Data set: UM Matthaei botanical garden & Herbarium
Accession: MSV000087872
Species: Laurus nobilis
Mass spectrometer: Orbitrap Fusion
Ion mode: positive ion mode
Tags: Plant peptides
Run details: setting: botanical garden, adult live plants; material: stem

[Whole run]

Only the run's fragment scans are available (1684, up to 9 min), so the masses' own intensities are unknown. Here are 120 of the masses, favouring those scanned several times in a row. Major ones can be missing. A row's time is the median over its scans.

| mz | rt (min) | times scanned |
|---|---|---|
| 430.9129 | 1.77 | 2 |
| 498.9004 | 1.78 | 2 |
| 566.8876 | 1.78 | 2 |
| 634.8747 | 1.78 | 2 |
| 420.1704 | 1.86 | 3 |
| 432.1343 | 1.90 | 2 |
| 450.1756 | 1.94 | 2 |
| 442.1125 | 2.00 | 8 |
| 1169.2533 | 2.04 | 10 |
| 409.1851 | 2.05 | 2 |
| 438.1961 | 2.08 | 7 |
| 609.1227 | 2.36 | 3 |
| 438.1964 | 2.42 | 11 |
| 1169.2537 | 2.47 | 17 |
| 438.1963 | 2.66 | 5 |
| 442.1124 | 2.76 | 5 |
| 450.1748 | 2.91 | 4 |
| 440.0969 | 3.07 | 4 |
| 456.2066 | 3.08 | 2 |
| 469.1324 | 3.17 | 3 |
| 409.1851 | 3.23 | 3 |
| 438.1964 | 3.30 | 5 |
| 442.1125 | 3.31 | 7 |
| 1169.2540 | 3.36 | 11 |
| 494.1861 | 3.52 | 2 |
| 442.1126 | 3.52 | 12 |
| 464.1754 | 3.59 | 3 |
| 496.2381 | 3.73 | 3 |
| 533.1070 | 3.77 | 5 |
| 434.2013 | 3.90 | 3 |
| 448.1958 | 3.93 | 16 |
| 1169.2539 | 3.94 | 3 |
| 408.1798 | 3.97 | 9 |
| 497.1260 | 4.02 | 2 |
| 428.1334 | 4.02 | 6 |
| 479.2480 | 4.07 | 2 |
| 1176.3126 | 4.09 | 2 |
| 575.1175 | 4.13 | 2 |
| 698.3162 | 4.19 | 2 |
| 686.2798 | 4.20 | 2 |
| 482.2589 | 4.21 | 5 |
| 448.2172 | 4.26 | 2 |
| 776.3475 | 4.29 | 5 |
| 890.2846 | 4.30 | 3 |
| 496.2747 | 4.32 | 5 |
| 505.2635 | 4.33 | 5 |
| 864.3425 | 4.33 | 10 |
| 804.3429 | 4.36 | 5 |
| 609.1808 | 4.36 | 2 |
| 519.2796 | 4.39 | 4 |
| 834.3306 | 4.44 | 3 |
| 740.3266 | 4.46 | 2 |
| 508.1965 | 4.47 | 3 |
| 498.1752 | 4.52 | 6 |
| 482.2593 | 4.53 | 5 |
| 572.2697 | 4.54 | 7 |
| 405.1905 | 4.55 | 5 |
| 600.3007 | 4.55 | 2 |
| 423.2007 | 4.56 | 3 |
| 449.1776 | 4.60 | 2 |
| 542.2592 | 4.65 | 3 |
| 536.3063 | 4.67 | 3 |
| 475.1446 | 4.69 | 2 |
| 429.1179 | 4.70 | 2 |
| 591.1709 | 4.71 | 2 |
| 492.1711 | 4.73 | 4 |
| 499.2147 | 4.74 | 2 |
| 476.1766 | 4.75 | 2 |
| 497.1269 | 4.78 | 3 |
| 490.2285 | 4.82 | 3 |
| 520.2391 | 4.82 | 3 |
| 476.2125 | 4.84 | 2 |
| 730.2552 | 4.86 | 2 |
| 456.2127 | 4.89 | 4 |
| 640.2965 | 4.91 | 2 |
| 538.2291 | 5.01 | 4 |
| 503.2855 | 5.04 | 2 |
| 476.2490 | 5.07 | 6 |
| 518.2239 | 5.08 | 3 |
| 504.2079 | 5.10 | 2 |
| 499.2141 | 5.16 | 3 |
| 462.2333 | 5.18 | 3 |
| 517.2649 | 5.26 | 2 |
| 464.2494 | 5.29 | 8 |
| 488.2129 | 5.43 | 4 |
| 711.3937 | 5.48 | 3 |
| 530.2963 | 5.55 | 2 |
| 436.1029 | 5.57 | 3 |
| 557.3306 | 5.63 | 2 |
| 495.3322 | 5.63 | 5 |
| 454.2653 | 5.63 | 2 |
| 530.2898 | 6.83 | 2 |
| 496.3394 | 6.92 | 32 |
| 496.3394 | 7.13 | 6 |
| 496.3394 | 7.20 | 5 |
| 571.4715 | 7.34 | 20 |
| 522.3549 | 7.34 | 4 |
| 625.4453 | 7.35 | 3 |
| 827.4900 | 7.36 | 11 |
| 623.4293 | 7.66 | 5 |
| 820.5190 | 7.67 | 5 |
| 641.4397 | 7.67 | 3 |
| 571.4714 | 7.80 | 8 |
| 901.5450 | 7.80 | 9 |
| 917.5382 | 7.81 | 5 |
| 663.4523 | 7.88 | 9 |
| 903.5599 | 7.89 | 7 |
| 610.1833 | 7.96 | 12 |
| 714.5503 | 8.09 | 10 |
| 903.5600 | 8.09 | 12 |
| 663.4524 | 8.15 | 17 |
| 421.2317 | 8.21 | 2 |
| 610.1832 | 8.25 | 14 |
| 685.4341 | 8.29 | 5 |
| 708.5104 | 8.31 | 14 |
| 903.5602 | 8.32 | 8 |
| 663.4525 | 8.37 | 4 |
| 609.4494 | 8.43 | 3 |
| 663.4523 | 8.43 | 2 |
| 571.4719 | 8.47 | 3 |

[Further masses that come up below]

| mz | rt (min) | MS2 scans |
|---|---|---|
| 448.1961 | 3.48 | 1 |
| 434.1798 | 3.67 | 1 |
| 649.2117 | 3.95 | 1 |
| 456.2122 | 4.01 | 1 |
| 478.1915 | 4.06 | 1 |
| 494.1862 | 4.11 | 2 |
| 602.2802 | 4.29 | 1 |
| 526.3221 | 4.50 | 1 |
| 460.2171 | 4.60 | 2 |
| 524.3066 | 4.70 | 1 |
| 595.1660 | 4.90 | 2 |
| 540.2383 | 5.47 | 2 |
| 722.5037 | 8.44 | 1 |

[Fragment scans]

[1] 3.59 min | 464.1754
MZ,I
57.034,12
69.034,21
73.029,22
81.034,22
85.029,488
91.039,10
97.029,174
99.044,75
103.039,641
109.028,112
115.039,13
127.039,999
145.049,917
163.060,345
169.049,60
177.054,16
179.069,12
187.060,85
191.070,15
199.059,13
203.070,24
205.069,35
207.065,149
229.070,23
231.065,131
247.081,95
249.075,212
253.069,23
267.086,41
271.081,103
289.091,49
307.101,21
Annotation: Tentatively COc1cc(OC2OC(COC(=O)CC(C)(O)CC(=O)O)C(O)C(O)C2O)ccc1O or a related isomer (C19H26O12, [M+NH4]+). (p = 0.51).
Candidates for C19H26O12 [M+NH4]+, with the chance of each:
- COc1cc(OC2OC(COC(=O)CC(C)(O)CC(=O)O)C(O)C(O)C2O)ccc1O, p=28%
- other, p=72%
Fragment ions:
- 85.029 = C4H5O2+
- 97.029 = C5H5O2+
- 99.044 = C5H7O2+
- 103.039 = C4H7O3+
- 109.028 = C6H5O2+
- 127.039 = C6H7O3+
- 145.049 = C6H9O4+
- 163.060 = C6H11O5+
- 169.049 = C8H9O4+
- 187.060 = C8H11O5+
- 207.065 = C11H11O4+
- 231.065 = C13H11O4+
- 247.081 = C10H15O7+
- 249.075 = C13H13O5+
- 267.086 = C13H15O6+ loss of C6H15NO6
- 271.081 = C12H15O7+ loss of C7H15NO5
- 289.091 = C12H17O8+ loss of C7H13NO4

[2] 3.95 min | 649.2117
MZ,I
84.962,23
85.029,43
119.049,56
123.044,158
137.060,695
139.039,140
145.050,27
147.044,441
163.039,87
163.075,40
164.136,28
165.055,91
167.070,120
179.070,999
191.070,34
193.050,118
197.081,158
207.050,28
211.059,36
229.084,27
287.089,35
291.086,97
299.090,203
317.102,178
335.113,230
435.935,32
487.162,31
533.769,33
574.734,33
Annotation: Tentatively COc1cc(C(c2c(O)cc(O)c3c2OC(c2ccc(O)c(O)c2)C(O)C3)C(CO)OC2OC(CO)C(O)C(O)C2O)ccc1O or a related isomer (C31H36O15, [M+H]+). (p = 0.51).
Fragment ions:
- 85.029 = C4H5O2+
- 119.049 = C8H7O+
- 123.044 = C7H7O2+
- 137.060 = C8H9O2+
- 139.039 = C7H7O3+
- 147.044 = C9H7O2+
- 163.039 = C9H7O3+
- 165.055 = C9H9O3+
- 167.070 = C9H11O3+
- 179.070 = C10H11O3+
- 193.050 = C10H9O4+
- 197.081 = C10H13O4+
- 291.086 = C15H15O6+
- 299.090 = C17H15O5+
- 317.102 = C17H17O6+
- 335.113 = C17H19O7+

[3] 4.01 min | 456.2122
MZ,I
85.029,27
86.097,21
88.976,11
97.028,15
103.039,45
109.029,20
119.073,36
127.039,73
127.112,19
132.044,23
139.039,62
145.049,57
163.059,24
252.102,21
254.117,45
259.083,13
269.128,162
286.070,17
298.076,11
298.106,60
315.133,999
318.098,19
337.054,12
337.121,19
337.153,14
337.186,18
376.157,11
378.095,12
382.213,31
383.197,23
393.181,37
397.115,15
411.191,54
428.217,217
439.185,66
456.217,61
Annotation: Tentatively Renieramide, CC(C)CC1NC(=O)C(N)Cc2ccc(O)c(c2)Oc2ccc(cc2)CC(C(=O)O)NC1=O or a related isomer (C24H29N3O6, [M+H]+). (p = 0.51). Class: Carboxylic acids and derivatives.
Fragment ions:
- 103.039 = C4H7O3+
- 127.039 = C6H7O3+
- 139.039 = C7H7O3+
- 145.049 = C6H9O4+
- 254.117 = C16H16NO2+
- 269.128 = C16H17N2O2+ loss of C8H13NO4
- 298.106 = C17H16NO4+ loss of C7H14N2O2
- 315.133 = C17H19N2O4+ loss of C7H11NO2
- 411.191 = C23H27N2O5+ loss of CH3NO
- 428.217 = C23H30N3O5+ loss of CO
- 439.185 = C24H27N2O6+ loss of NH3
- 456.217 = C24H30N3O6+ precursor

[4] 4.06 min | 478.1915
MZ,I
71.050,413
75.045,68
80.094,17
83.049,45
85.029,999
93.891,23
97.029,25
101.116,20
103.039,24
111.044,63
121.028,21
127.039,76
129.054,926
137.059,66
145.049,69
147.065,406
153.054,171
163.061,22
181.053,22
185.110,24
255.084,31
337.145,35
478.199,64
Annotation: Appears at about the same time as scan 3, and together they fit one molecule, C24H29N3O6, as [M+H]+ there and [M+Na]+ here. Without that clue: C20H28O12, [M+NH4]+, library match (level 2). SMILES OC1C(OC2C(Oc3ccccc3C(=O)OC)OC(CO)C(O)C2O)OC(C)C(O)C1O A positional isomer or stereoisomer could give the same spectrum.
Fragment ions:
- 71.050 = C4H7O+
- 75.045 = C3H7O2+
- 83.049 = C5H7O+
- 85.029 = C4H5O2+
- 97.029 = C5H5O2+
- 103.039 = C4H7O3+
- 111.044 = C6H7O2+
- 127.039 = C6H7O3+
- 129.054 = C6H9O3+
- 145.049 = C6H9O4+
- 147.065 = C6H11O4+
- 153.054 = C8H9O3+

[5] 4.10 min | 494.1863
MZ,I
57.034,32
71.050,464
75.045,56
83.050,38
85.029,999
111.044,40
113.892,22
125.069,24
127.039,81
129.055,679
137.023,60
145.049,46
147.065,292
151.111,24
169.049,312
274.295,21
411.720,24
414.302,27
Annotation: Tentatively COc1cc(C(=O)O)ccc1OC1OC(CO)C(O)C(O)C1OC1OC(C)C(O)C(O)C1O or a related isomer (C20H28O13, [M+NH4]+). (p = 0.52).
Fragment ions:
- 71.050 = C4H7O+
- 75.045 = C3H7O2+
- 85.029 = C4H5O2+
- 111.044 = C6H7O2+
- 127.039 = C6H7O3+
- 129.055 = C6H9O3+
- 137.023 = C7H5O3+
- 145.049 = C6H9O4+
- 147.065 = C6H11O4+
- 169.049 = C8H9O4+

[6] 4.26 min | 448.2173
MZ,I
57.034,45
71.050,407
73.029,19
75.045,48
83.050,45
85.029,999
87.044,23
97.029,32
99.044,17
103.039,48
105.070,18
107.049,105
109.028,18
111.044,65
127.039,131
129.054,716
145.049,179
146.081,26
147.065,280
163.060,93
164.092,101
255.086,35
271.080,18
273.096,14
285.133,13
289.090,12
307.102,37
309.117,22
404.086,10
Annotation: Tentatively CC1OC(OC2C(O)C(CO)OC(OCCc3ccccc3)C2O)C(O)C(O)C1O or a related isomer (C20H30O10, [M+NH4]+). (p = 0.52).
Fragment ions:
- 57.034 = C3H5O+
- 71.050 = C4H7O+
- 75.045 = C3H7O2+
- 83.050 = C5H7O+
- 85.029 = C4H5O2+
- 103.039 = C4H7O3+
- 107.049 = C7H7O+
- 111.044 = C6H7O2+
- 127.039 = C6H7O3+
- 129.054 = C6H9O3+
- 145.049 = C6H9O4+
- 147.065 = C6H11O4+
- 163.060 = C6H11O5+
- 164.092 = C6H14NO4+

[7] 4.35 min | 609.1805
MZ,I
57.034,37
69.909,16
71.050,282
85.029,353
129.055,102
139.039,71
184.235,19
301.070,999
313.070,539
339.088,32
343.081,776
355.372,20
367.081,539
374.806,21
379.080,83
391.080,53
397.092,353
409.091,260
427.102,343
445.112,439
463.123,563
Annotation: Tentatively COc1cc(-c2cc(=O)c3c(O)c(C4OC(CO)C(O)C(O)C4OC4OC(C)C(O)C(O)C4O)c(O)cc3o2)ccc1O or a related isomer (C28H32O15, [M+H]+). (p = 0.53).
Candidates for C28H32O15 [M+H]+, with the chance of each:
- COc1cc(-c2cc(=O)c3c(O)c(C4OC(CO)C(O)C(O)C4OC4OC(C)C(O)C(O)C4O)c(O)cc3o2)ccc1O, p=8%
- COc1ccc(-c2cc(=O)c3c(O)c(C4OC(CO)C(O)C(O)C4OC4OC(C)C(O)C(O)C4O)c(O)cc3o2)cc1O (in silico), p=5%
- COc1cc2oc(-c3ccc(O)c(O)c3)cc(=O)c2c(O)c1C1OC(CO)C(O)C(O)C1OC1OC(C)C(O)C(O)C1O, p=3%
- other, p=84%
Fragment ions:
- 71.050 = C4H7O+
- 85.029 = C4H5O2+
- 129.055 = C6H9O3+
- 139.039 = C7H7O3+
- 301.070 = C16H13O6+
- 313.070 = C17H13O6+
- 343.081 = C18H15O7+
- 367.081 = C20H15O7+
- 397.092 = C21H17O8+
- 427.102 = C22H19O9+ loss of C6H14O6
- 445.112 = C22H21O10+ loss of C6H12O5
- 463.123 = C22H23O11+ loss of C6H10O4

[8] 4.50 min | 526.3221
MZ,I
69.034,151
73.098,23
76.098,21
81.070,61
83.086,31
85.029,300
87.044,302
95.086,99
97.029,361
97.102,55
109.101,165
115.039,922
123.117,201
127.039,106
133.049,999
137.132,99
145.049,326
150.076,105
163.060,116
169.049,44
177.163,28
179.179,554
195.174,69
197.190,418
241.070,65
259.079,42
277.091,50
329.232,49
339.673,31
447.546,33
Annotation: Tentatively CC(O)CCC1C(C)CC(OC2OC(COC3OCC(O)(CO)C3O)C(O)C(O)C2O)CC1(C)C or a related isomer (C24H44O11, [M+NH4]+). (p = 0.51).
Fragment ions:
- 69.034 = C4H5O+
- 81.070 = C6H9+
- 85.029 = C4H5O2+
- 87.044 = C4H7O2+
- 95.086 = C7H11+
- 97.029 = C5H5O2+
- 97.102 = C7H13+
- 109.101 = C8H13+
- 115.039 = C5H7O3+
- 123.117 = C9H15+
- 127.039 = C6H7O3+
- 133.049 = C5H9O4+
- 137.132 = C10H17+
- 145.049 = C6H9O4+
- 150.076 = C5H12NO4+
- 163.060 = C6H11O5+
- 169.049 = C8H9O4+
- 179.179 = C13H23+
- 195.174 = C13H23O+
- 197.190 = C13H25O+
- 241.070 = C11H13O6+
- 277.091 = C11H17O8+
- 329.232 = C18H33O5+ loss of C6H15NO6

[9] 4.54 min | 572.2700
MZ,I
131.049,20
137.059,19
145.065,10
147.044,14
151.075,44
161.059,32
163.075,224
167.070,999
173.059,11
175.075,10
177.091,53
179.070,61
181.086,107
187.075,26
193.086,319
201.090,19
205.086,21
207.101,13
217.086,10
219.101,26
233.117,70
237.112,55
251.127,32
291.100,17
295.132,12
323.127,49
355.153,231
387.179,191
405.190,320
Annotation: Tentatively Ssioriside, COc1cc(CC(CO)C(COC2OCC(O)C(O)C2O)Cc2cc(OC)c(O)c(OC)c2)cc(OC)c1O or a related isomer (C27H38O12, [M+NH4]+). (p = 0.69). Class: Lignan glycosides.
Fragment ions:
- 151.075 = C9H11O2+
- 163.075 = C10H11O2+
- 167.070 = C9H11O3+
- 177.091 = C11H13O2+
- 179.070 = C10H11O3+
- 181.086 = C10H13O3+
- 193.086 = C11H13O3+
- 233.117 = C14H17O3+
- 237.112 = C13H17O4+
- 405.190 = C22H29O7+ loss of C5H13NO5

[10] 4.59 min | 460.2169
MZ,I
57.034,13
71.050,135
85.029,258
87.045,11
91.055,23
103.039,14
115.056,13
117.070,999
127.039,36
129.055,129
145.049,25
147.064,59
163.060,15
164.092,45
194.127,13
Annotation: Tentatively CC1OC(OCC2OC(OCC=Cc3ccccc3)C(O)C(O)C2O)C(O)C(O)C1O or a related isomer (C21H30O10, [M+NH4]+). (p = 0.52).
Candidates for C21H30O10 [M+NH4]+, with the chance of each:
- CC1OC(OCC2OC(OCC=Cc3ccccc3)C(O)C(O)C2O)C(O)C(O)C1O, p=33%
- other, p=67%
Fragment ions:
- 71.050 = C4H7O+
- 85.029 = C4H5O2+
- 117.070 = C9H9+
- 129.055 = C6H9O3+
- 147.064 = C6H11O4+
- 164.092 = C6H14NO4+

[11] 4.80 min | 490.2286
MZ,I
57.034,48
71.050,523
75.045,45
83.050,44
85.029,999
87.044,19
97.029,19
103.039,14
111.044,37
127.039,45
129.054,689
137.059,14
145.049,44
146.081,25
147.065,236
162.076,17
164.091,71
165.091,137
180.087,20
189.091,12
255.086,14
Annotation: Tentatively Eugenol rutinoside, C=CCc1ccc(OC2OC(COC3OC(C)C(O)C(O)C3O)C(O)C(O)C2O)c(OC)c1 or a related isomer (C22H32O11, [M+NH4]+). (p = 0.52).
Candidates for C22H32O11 [M+NH4]+, with the chance of each:
- Eugenol rutinoside, C=CCc1ccc(OC2OC(COC3OC(C)C(O)C(O)C3O)C(O)C(O)C2O)c(OC)c1, p=35%
- other, p=65%
Fragment ions:
- 57.034 = C3H5O+
- 71.050 = C4H7O+
- 75.045 = C3H7O2+
- 83.050 = C5H7O+
- 85.029 = C4H5O2+
- 127.039 = C6H7O3+
- 129.054 = C6H9O3+
- 145.049 = C6H9O4+
- 147.065 = C6H11O4+
- 164.091 = C6H14NO4+
- 165.091 = C10H13O2+

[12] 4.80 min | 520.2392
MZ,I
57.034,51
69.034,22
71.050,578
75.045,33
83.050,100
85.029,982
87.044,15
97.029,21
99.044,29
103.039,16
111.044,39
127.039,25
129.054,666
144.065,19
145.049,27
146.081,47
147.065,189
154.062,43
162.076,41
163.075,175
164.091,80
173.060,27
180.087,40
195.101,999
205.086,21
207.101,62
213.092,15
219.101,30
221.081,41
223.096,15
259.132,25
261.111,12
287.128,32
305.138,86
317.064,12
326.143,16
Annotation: Tentatively C=CCc1cc(OC)c(OC2OC(COC3OC(C)C(O)C(O)C3O)C(O)C(O)C2O)c(OC)c1 or a related isomer (C23H34O12, [M+NH4]+). (p = 0.52). Class: Organooxygen compounds.
Candidates for C23H34O12 [M+NH4]+, with the chance of each:
- C=CCc1cc(OC)c(OC2OC(COC3OC(C)C(O)C(O)C3O)C(O)C(O)C2O)c(OC)c1, p=38%
- other, p=62%
Fragment ions:
- 57.034 = C3H5O+
- 71.050 = C4H7O+
- 83.050 = C5H7O+
- 85.029 = C4H5O2+
- 129.054 = C6H9O3+
- 147.065 = C6H11O4+
- 162.076 = C6H12NO4+
- 163.075 = C10H11O2+
- 164.091 = C6H14NO4+
- 195.101 = C11H15O3+
- 207.101 = C12H15O3+
- 221.081 = C12H13O4+

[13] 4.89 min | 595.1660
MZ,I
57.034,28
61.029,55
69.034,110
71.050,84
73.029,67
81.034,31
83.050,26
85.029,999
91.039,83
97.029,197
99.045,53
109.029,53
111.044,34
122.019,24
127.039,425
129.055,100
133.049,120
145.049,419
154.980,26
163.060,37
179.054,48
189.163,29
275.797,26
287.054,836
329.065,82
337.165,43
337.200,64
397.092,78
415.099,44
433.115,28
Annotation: Level 3: C27H30O15 | [M+H]+ | Kaempferol-3-O-glucosyl(1-2)rhamnoside or isomer | CC1OC(Oc2c(-c3ccc(O)cc3)oc3cc(O)cc(O)c3c2=O)C(OC2OC(CO)C(O)C(O)C2O)C(O)C1O Alternative with the same formula: Kaempferol-7-O-neohesperidoside (CC1OC(OC2C(Oc3c(-c4ccc(O)cc4)oc4cc(O)cc(O)c4c3=O)OC(CO)C(O)C2O)C(O)C(O)C1O).
Fragment ions:
- 57.034 = C3H5O+
- 61.029 = C2H5O2+
- 69.034 = C4H5O+
- 71.050 = C4H7O+
- 73.029 = C3H5O2+
- 81.034 = C5H5O+
- 83.050 = C5H7O+
- 85.029 = C4H5O2+
- 97.029 = C5H5O2+
- 99.045 = C5H7O2+
- 111.044 = C6H7O2+
- 127.039 = C6H7O3+
- 129.055 = C6H9O3+
- 145.049 = C6H9O4+
- 163.060 = C6H11O5+
- 287.054 = C15H11O6+
- 329.065 = C17H13O7+
- 397.092 = C21H17O8+ loss of C6H14O7
- 433.115 = C21H21O10+ loss of C6H10O5

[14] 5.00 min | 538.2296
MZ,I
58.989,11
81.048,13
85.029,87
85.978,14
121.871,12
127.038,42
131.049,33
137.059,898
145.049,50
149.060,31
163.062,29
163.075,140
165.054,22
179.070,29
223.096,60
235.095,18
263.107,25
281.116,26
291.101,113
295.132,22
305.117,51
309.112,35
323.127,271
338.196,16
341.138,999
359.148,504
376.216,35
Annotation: Tentatively Matairesinoside, COc1cc(CC2COC(=O)C2Cc2ccc(OC3OC(CO)C(O)C(O)C3O)c(OC)c2)ccc1O or a related isomer (C26H32O11, [M+NH4]+). (p = 0.53). Class: Lignan glycosides.
Fragment ions:
- 85.029 = C4H5O2+
- 127.038 = C6H7O3+
- 137.059 = C8H9O2+
- 145.049 = C6H9O4+
- 163.075 = C10H11O2+
- 223.096 = C12H15O4+
- 291.101 = C19H15O3+
- 341.138 = C20H21O5+ loss of C6H15NO6
- 359.148 = C20H23O6+ loss of C6H13NO5

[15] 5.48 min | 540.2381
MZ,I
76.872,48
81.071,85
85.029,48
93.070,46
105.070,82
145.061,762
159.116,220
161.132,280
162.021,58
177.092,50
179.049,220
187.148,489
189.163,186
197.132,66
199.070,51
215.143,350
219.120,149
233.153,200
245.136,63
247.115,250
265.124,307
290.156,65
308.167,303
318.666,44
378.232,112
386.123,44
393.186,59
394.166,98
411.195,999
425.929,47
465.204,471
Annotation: Tentative: Inunolide-Glutathione (C25H37N3O8S, [M+H]+), CC1=CCC2C(CC(C)=CCC1)OC(=O)C2CSCC(NC(=O)CCC(N)C(=O)O)C(=O)NCC(=O)O, or a close isomer.
Fragment ions:
- 81.071 = C6H9+
- 93.070 = C7H9+
- 105.070 = C8H9+
- 145.061 = C5H9N2O3+
- 159.116 = C12H15+
- 161.132 = C12H17+
- 187.148 = C14H19+
- 189.163 = C14H21+
- 197.132 = C15H17+
- 215.143 = C15H19O+
- 219.120 = C14H19S+
- 247.115 = C15H19OS+
- 290.156 = C17H24NOS+
- 308.167 = C17H26NO2S+
- 411.195 = C20H31N2O5S+ loss of C5H7NO3
- 465.204 = C23H33N2O6S+ loss of C2H5NO2

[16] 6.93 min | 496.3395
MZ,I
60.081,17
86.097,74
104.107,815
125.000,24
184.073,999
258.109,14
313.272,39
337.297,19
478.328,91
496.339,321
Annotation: lysophosphatidylcholine; LPC 16:0; C24H50NO7P; [M+H]+.
Fragment ions:
- 86.097 = C5H12N+
- 104.107 = C5H14NO+
- 184.073 = C5H15NO4P+
- 478.328 = C24H49NO6P+ loss of H2O
- 496.339 = C24H51NO7P+ precursor

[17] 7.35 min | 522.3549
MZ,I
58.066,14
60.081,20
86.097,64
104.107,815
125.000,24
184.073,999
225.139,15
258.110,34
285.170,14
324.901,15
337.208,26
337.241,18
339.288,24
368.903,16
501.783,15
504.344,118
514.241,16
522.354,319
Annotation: Lipid: LPC 18:1 (C26H52NO7P, [M+H]+).
Fragment ions:
- 86.097 = C5H12N+
- 104.107 = C5H14NO+
- 184.073 = C5H15NO4P+
- 504.344 = C26H51NO6P+ loss of H2O
- 522.354 = C26H53NO7P+ precursor

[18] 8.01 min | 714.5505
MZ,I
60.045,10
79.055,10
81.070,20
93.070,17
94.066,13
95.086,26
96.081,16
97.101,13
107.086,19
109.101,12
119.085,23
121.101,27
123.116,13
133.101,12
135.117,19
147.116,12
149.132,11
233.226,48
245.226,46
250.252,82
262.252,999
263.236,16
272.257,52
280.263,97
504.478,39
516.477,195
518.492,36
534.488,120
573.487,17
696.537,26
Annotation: Tentatively the lipid HexCer 34:2;O3 (C40H75NO9, [M+H]+). (p = 0.63).
Fragment ions:
- 233.226 = C17H29+
- 245.226 = C18H29+
- 250.252 = C17H32N+
- 262.252 = C18H32N+
- 272.257 = C16H34NO2+
- 280.263 = C18H34NO+
- 516.477 = C34H62NO2+ loss of C6H14O7
- 534.488 = C34H64NO3+ loss of C6H12O6

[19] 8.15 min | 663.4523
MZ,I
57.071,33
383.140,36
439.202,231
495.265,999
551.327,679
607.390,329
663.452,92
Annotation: Neutral formula C42H63O4P ([M+H]+); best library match Tris(2,4-di-tert-butylphenyl)phosphate, SMILES CC(C)(C)c1ccc(OP(=O)(Oc2ccc(C(C)(C)C)cc2C(C)(C)C)Oc2ccc(C(C)(C)C)cc2C(C)(C)C)c(C(C)(C)C)c1.
Fragment ions:
- 383.140 = C22H24O4P+
- 439.202 = C26H32O4P+
- 495.265 = C30H40O4P+ loss of C12H24
- 551.327 = C34H48O4P+ loss of C8H16
- 607.390 = C38H56O4P+ loss of C4H8
- 663.452 = C42H64O4P+ precursor

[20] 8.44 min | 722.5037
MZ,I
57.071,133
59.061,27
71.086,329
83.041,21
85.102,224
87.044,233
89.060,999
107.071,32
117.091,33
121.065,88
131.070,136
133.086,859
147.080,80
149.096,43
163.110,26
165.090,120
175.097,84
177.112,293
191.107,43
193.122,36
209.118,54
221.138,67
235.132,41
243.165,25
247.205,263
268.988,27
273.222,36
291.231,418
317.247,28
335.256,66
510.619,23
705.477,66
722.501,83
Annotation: Tentatively CCCCCCCCCc1ccc(OCCOCCOCCOCCOCCOCCOCCOCCOCCOCCOCCO)cc1 or a related isomer (C37H68O12, [M+NH4]+). (p = 0.53).
Candidates for C37H68O12 [M+NH4]+, with the chance of each:
- CCCCCCCCCc1ccc(OCCOCCOCCOCCOCCOCCOCCOCCOCCOCCOCCO)cc1, p=37%
- CCCCCCC(C)(C)c1ccc(OCCOCCOCCOCCOCCOCCOCCOCCOCCOCCOCCO)cc1, p=11%
- CCC(C)CCC(CC)c1ccc(OCCOCCOCCOCCOCCOCCOCCOCCOCCOCCOCCO)cc1, p=6%
- other, p=46%
Fragment ions:
- 57.071 = C4H9+
- 71.086 = C5H11+
- 85.102 = C6H13+
- 87.044 = C4H7O2+
- 89.060 = C4H9O2+
- 121.065 = C8H9O+
- 131.070 = C6H11O3+
- 133.086 = C6H13O3+
- 147.080 = C10H11O+
- 149.096 = C10H13O+
- 165.090 = C10H13O2+
- 175.097 = C8H15O4+
- 177.112 = C8H17O4+
- 191.107 = C12H15O2+
- 209.118 = C12H17O3+
- 221.138 = C10H21O5+
- 235.132 = C14H19O3+
- 247.205 = C17H27O+
- 291.231 = C19H31O2+
- 335.256 = C21H35O3+
- 705.477 = C37H69O12+ loss of NH3
- 722.501 = C37H72NO12+ precursor

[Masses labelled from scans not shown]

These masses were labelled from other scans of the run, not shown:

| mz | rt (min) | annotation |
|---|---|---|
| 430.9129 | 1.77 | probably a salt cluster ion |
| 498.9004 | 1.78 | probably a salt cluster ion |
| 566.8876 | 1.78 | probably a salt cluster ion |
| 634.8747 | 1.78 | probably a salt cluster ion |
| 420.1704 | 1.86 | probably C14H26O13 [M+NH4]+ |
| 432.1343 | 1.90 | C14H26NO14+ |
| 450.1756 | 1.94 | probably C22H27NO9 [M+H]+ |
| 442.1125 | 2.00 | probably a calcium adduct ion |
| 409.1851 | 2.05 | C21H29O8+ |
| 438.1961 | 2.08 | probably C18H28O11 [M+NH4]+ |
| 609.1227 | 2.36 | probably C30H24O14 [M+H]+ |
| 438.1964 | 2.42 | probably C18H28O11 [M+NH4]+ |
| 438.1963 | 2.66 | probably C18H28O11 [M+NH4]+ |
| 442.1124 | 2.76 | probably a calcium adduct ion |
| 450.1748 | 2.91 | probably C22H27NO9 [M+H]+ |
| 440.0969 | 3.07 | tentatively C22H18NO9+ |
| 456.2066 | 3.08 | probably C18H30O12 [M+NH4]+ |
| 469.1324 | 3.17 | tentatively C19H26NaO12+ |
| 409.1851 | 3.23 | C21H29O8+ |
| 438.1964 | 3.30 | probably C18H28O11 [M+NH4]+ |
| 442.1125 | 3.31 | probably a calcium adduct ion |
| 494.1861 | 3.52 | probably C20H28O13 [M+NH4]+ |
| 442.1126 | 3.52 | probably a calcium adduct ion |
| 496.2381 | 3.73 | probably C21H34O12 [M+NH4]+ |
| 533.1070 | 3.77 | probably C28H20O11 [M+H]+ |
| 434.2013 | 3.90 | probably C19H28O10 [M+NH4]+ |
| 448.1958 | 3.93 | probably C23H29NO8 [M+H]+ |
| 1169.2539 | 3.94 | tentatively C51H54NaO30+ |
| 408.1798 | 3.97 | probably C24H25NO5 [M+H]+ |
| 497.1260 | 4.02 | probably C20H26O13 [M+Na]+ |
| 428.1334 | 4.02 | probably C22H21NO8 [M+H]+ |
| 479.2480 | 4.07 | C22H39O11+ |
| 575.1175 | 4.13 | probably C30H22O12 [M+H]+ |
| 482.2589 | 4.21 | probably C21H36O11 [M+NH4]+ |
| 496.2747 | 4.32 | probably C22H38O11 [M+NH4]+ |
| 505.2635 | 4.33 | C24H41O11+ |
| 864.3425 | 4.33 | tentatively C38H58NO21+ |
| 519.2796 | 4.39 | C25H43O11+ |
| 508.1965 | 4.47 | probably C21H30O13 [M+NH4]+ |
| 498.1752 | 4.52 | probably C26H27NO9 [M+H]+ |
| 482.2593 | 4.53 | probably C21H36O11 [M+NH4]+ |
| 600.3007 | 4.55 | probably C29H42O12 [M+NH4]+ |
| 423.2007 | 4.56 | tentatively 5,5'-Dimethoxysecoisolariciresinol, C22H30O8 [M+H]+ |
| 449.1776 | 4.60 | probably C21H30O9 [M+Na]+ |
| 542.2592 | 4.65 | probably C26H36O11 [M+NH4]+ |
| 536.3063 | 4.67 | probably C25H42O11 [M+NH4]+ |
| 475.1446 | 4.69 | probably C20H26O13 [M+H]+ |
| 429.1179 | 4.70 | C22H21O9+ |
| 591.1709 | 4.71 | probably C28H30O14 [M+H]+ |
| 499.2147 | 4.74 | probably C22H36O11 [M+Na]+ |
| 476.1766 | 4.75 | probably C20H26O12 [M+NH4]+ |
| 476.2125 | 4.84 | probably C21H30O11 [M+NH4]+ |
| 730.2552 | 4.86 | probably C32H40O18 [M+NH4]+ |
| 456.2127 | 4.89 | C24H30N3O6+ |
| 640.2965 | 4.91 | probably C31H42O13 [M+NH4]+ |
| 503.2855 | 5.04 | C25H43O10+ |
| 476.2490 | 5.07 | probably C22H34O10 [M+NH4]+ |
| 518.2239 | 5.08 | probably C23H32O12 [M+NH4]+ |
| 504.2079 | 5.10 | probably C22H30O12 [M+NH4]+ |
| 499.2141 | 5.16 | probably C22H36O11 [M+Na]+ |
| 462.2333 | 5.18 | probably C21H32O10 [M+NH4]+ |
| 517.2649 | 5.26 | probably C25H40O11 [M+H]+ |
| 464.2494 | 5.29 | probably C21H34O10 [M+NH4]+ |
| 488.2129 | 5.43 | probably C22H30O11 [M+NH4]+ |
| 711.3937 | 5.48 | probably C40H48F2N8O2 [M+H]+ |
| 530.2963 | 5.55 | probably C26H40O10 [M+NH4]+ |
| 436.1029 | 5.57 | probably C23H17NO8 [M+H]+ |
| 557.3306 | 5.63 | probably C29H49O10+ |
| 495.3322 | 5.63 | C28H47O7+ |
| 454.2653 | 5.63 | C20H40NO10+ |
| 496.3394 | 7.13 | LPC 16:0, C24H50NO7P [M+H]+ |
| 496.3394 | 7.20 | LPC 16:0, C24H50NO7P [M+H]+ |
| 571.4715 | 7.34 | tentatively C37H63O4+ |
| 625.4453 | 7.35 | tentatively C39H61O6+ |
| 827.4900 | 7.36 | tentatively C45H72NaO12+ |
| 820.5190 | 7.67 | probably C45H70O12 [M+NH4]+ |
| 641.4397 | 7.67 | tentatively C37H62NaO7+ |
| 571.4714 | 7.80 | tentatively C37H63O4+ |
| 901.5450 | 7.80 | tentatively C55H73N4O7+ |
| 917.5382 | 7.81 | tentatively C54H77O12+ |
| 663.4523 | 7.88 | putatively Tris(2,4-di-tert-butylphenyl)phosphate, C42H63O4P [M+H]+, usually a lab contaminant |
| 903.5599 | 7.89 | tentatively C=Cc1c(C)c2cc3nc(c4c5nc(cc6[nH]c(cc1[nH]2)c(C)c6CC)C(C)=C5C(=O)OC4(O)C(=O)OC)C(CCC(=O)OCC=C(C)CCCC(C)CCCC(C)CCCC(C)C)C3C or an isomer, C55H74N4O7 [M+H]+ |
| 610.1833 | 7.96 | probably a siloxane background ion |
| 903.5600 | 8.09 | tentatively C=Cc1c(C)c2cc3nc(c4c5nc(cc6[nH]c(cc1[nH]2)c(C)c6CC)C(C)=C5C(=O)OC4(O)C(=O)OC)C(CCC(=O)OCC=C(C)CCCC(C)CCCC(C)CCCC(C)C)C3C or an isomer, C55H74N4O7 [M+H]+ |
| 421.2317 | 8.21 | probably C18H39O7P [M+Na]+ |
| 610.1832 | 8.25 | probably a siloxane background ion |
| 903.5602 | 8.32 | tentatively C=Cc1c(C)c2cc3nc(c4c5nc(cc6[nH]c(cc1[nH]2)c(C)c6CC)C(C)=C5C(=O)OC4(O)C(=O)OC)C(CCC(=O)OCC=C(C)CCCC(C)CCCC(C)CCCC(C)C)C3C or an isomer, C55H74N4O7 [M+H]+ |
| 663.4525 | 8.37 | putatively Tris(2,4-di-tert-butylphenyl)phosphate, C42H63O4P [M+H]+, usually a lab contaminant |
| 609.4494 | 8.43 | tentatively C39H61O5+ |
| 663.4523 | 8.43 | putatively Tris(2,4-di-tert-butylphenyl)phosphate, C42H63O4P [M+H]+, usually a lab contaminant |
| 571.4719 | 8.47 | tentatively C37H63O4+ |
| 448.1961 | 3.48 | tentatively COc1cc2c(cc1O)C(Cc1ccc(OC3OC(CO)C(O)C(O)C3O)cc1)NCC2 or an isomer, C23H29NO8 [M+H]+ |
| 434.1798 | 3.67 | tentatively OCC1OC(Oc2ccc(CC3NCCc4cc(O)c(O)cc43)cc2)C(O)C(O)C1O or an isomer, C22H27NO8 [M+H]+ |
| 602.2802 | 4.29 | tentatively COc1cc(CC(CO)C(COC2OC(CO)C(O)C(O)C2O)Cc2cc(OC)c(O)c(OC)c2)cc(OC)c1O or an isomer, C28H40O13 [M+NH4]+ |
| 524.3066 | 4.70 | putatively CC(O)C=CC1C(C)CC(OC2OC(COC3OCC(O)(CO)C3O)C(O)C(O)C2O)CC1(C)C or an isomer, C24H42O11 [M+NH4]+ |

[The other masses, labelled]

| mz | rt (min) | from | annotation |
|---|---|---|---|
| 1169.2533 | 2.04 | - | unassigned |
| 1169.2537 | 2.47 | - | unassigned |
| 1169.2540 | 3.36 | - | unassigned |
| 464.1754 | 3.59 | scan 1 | tentatively COc1cc(OC2OC(COC(=O)CC(C)(O)CC(=O)O)C(O)C(O)C2O)ccc1O or an isomer, C19H26O12 [M+NH4]+ |
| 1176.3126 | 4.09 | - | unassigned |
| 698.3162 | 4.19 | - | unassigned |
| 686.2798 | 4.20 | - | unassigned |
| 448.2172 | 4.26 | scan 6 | tentatively CC1OC(OC2C(O)C(CO)OC(OCCc3ccccc3)C2O)C(O)C(O)C1O or an isomer, C20H30O10 [M+NH4]+ |
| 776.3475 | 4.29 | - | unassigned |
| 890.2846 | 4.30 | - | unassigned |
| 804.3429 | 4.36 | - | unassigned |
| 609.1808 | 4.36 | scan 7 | tentatively COc1cc(-c2cc(=O)c3c(O)c(C4OC(CO)C(O)C(O)C4OC4OC(C)C(O)C(O)C4O)c(O)cc3o2)ccc1O or an isomer, C28H32O15 [M+H]+ |
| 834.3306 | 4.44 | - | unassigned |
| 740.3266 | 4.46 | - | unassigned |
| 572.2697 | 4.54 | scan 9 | tentatively Ssioriside or an isomer, C27H38O12 [M+NH4]+ |
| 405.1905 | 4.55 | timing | probably [M+H-H2O]+ of the molecule that gives 423.2007 (tentatively 5,5'-Dimethoxysecoisolariciresinol) |
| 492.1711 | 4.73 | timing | probably [M+NH4]+ of the molecule that gives 475.1446 (C20H26O13) |
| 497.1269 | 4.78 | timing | probably [M+Na]+ of the molecule that gives 475.1446 (C20H26O13) |
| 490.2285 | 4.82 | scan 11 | tentatively Eugenol rutinoside or an isomer, C22H32O11 [M+NH4]+ |
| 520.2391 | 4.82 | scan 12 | tentatively C=CCc1cc(OC)c(OC2OC(COC3OC(C)C(O)C(O)C3O)C(O)C(O)C2O)c(OC)c1 or an isomer, C23H34O12 [M+NH4]+ |
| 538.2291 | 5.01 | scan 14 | tentatively Matairesinoside or an isomer, C26H32O11 [M+NH4]+ |
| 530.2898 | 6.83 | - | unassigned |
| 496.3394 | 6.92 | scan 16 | LPC 16:0, C24H50NO7P [M+H]+ |
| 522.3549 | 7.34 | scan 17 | LPC 18:1, C26H52NO7P [M+H]+ |
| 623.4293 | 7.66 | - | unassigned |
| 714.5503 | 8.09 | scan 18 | tentatively HexCer 34:2;O3, C40H75NO9 [M+H]+ |
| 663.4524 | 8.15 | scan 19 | putatively Tris(2,4-di-tert-butylphenyl)phosphate, C42H63O4P [M+H]+, usually a lab contaminant |
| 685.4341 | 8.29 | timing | probably [M+Na]+ of the molecule that gives 663.4525 (putatively Tris(2,4-di-tert-butylphenyl)phosphate), usually a lab contaminant |
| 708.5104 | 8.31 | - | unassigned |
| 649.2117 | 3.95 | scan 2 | tentatively COc1cc(C(c2c(O)cc(O)c3c2OC(c2ccc(O)c(O)c2)C(O)C3)C(CO)OC2OC(CO)C(O)C(O)C2O)ccc1O or an isomer, C31H36O15 [M+H]+ |
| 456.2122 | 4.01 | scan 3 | tentatively Renieramide or an isomer, C24H29N3O6 [M+H]+ |
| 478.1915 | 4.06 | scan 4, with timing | putatively COC(=O)c1ccccc1OC1OC(CO)C(O)C(O)C1OC1OC(C)C(O)C(O)C1O or an isomer, C20H28O12 [M+NH4]+, though it may just be [M+Na]+ of the molecule that gives 456.2122 (tentatively Renieramide or an isomer) |
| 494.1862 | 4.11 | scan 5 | tentatively COc1cc(C(=O)O)ccc1OC1OC(CO)C(O)C(O)C1OC1OC(C)C(O)C(O)C1O or an isomer, C20H28O13 [M+NH4]+ |
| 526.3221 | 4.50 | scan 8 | tentatively CC(O)CCC1C(C)CC(OC2OC(COC3OCC(O)(CO)C3O)C(O)C(O)C2O)CC1(C)C or an isomer, C24H44O11 [M+NH4]+ |
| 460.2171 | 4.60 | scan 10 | tentatively CC1OC(OCC2OC(OCC=Cc3ccccc3)C(O)C(O)C2O)C(O)C(O)C1O or an isomer, C21H30O10 [M+NH4]+ |
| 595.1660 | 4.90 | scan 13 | tentatively Kaempferol-3-O-glucosyl(1-2)rhamnoside or an isomer, C27H30O15 [M+H]+ |
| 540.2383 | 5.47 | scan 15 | tentatively Inunolide-Glutathione or an isomer, C25H37N3O8S [M+H]+ |
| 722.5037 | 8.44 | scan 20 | tentatively CCCCCCCCCc1ccc(OCCOCCOCCOCCOCCOCCOCCOCCOCCOCCOCCO)cc1 or an isomer, C37H68O12 [M+NH4]+, usually a lab contaminant |

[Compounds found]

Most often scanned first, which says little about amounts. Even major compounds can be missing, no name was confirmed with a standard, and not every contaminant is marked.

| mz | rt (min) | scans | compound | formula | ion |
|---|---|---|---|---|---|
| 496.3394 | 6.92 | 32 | LPC 16:0 | C24H50NO7P | [M+H]+ |
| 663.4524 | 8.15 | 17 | putatively Tris(2,4-di-tert-butylphenyl)phosphate, usually a lab contaminant | C42H63O4P | [M+H]+ |
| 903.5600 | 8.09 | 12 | tentatively C=Cc1c(C)c2cc3nc(c4c5nc(cc6[nH]c(cc1[nH]2)c(C)c6CC)C(C)=C5C(=O)OC4(O)C(=O)OC)C(CCC(=O)OCC=C(C)CCCC(C)CCCC(C)CCCC(C)C)C3C or an isomer | C55H74N4O7 | [M+H]+ |
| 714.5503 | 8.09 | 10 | tentatively HexCer 34:2;O3 | C40H75NO9 | [M+H]+ |
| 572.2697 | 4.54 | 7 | tentatively Ssioriside or an isomer | C27H38O12 | [M+NH4]+ |
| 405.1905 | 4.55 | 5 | tentatively 5,5'-Dimethoxysecoisolariciresinol | C22H30O8 | probably [M+H-H2O]+ |
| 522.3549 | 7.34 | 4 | LPC 18:1 | C26H52NO7P | [M+H]+ |
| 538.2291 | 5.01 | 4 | tentatively Matairesinoside or an isomer | C26H32O11 | [M+NH4]+ |
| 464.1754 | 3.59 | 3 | tentatively COc1cc(OC2OC(COC(=O)CC(C)(O)CC(=O)O)C(O)C(O)C2O)ccc1O or an isomer | C19H26O12 | [M+NH4]+ |
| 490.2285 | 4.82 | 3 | tentatively Eugenol rutinoside or an isomer | C22H32O11 | [M+NH4]+ |
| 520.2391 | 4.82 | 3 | tentatively C=CCc1cc(OC)c(OC2OC(COC3OC(C)C(O)C(O)C3O)C(O)C(O)C2O)c(OC)c1 or an isomer | C23H34O12 | [M+NH4]+ |
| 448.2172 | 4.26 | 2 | tentatively CC1OC(OC2C(O)C(CO)OC(OCCc3ccccc3)C2O)C(O)C(O)C1O or an isomer | C20H30O10 | [M+NH4]+ |
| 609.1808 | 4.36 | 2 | tentatively COc1cc(-c2cc(=O)c3c(O)c(C4OC(CO)C(O)C(O)C4OC4OC(C)C(O)C(O)C4O)c(O)cc3o2)ccc1O or an isomer | C28H32O15 | [M+H]+ |
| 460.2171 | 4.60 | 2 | tentatively CC1OC(OCC2OC(OCC=Cc3ccccc3)C(O)C(O)C2O)C(O)C(O)C1O or an isomer | C21H30O10 | [M+NH4]+ |
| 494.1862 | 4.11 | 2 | tentatively COc1cc(C(=O)O)ccc1OC1OC(CO)C(O)C(O)C1OC1OC(C)C(O)C(O)C1O or an isomer | C20H28O13 | [M+NH4]+ |
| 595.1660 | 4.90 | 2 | tentatively Kaempferol-3-O-glucosyl(1-2)rhamnoside or an isomer | C27H30O15 | [M+H]+ |
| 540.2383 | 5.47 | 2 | tentatively Inunolide-Glutathione or an isomer | C25H37N3O8S | [M+H]+ |
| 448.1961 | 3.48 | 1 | tentatively COc1cc2c(cc1O)C(Cc1ccc(OC3OC(CO)C(O)C(O)C3O)cc1)NCC2 or an isomer | C23H29NO8 | [M+H]+ |
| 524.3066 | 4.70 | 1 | putatively CC(O)C=CC1C(C)CC(OC2OC(COC3OCC(O)(CO)C3O)C(O)C(O)C2O)CC1(C)C or an isomer | C24H42O11 | [M+NH4]+ |
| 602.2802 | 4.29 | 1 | tentatively COc1cc(CC(CO)C(COC2OC(CO)C(O)C(O)C2O)Cc2cc(OC)c(O)c(OC)c2)cc(OC)c1O or an isomer | C28H40O13 | [M+NH4]+ |
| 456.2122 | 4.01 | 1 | tentatively Renieramide or an isomer | C24H29N3O6 | [M+H]+ |
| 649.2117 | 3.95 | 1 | tentatively COc1cc(C(c2c(O)cc(O)c3c2OC(c2ccc(O)c(O)c2)C(O)C3)C(CO)OC2OC(CO)C(O)C(O)C2O)ccc1O or an isomer | C31H36O15 | [M+H]+ |
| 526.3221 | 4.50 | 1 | tentatively CC(O)CCC1C(C)CC(OC2OC(COC3OCC(O)(CO)C3O)C(O)C(O)C2O)CC1(C)C or an isomer | C24H44O11 | [M+NH4]+ |
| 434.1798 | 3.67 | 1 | tentatively OCC1OC(Oc2ccc(CC3NCCc4cc(O)c(O)cc43)cc2)C(O)C(O)C1O or an isomer | C22H27NO8 | [M+H]+ |
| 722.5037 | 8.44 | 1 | tentatively CCCCCCCCCc1ccc(OCCOCCOCCOCCOCCOCCOCCOCCOCCOCCOCCO)cc1 or an isomer, usually a lab contaminant | C37H68O12 | [M+NH4]+ |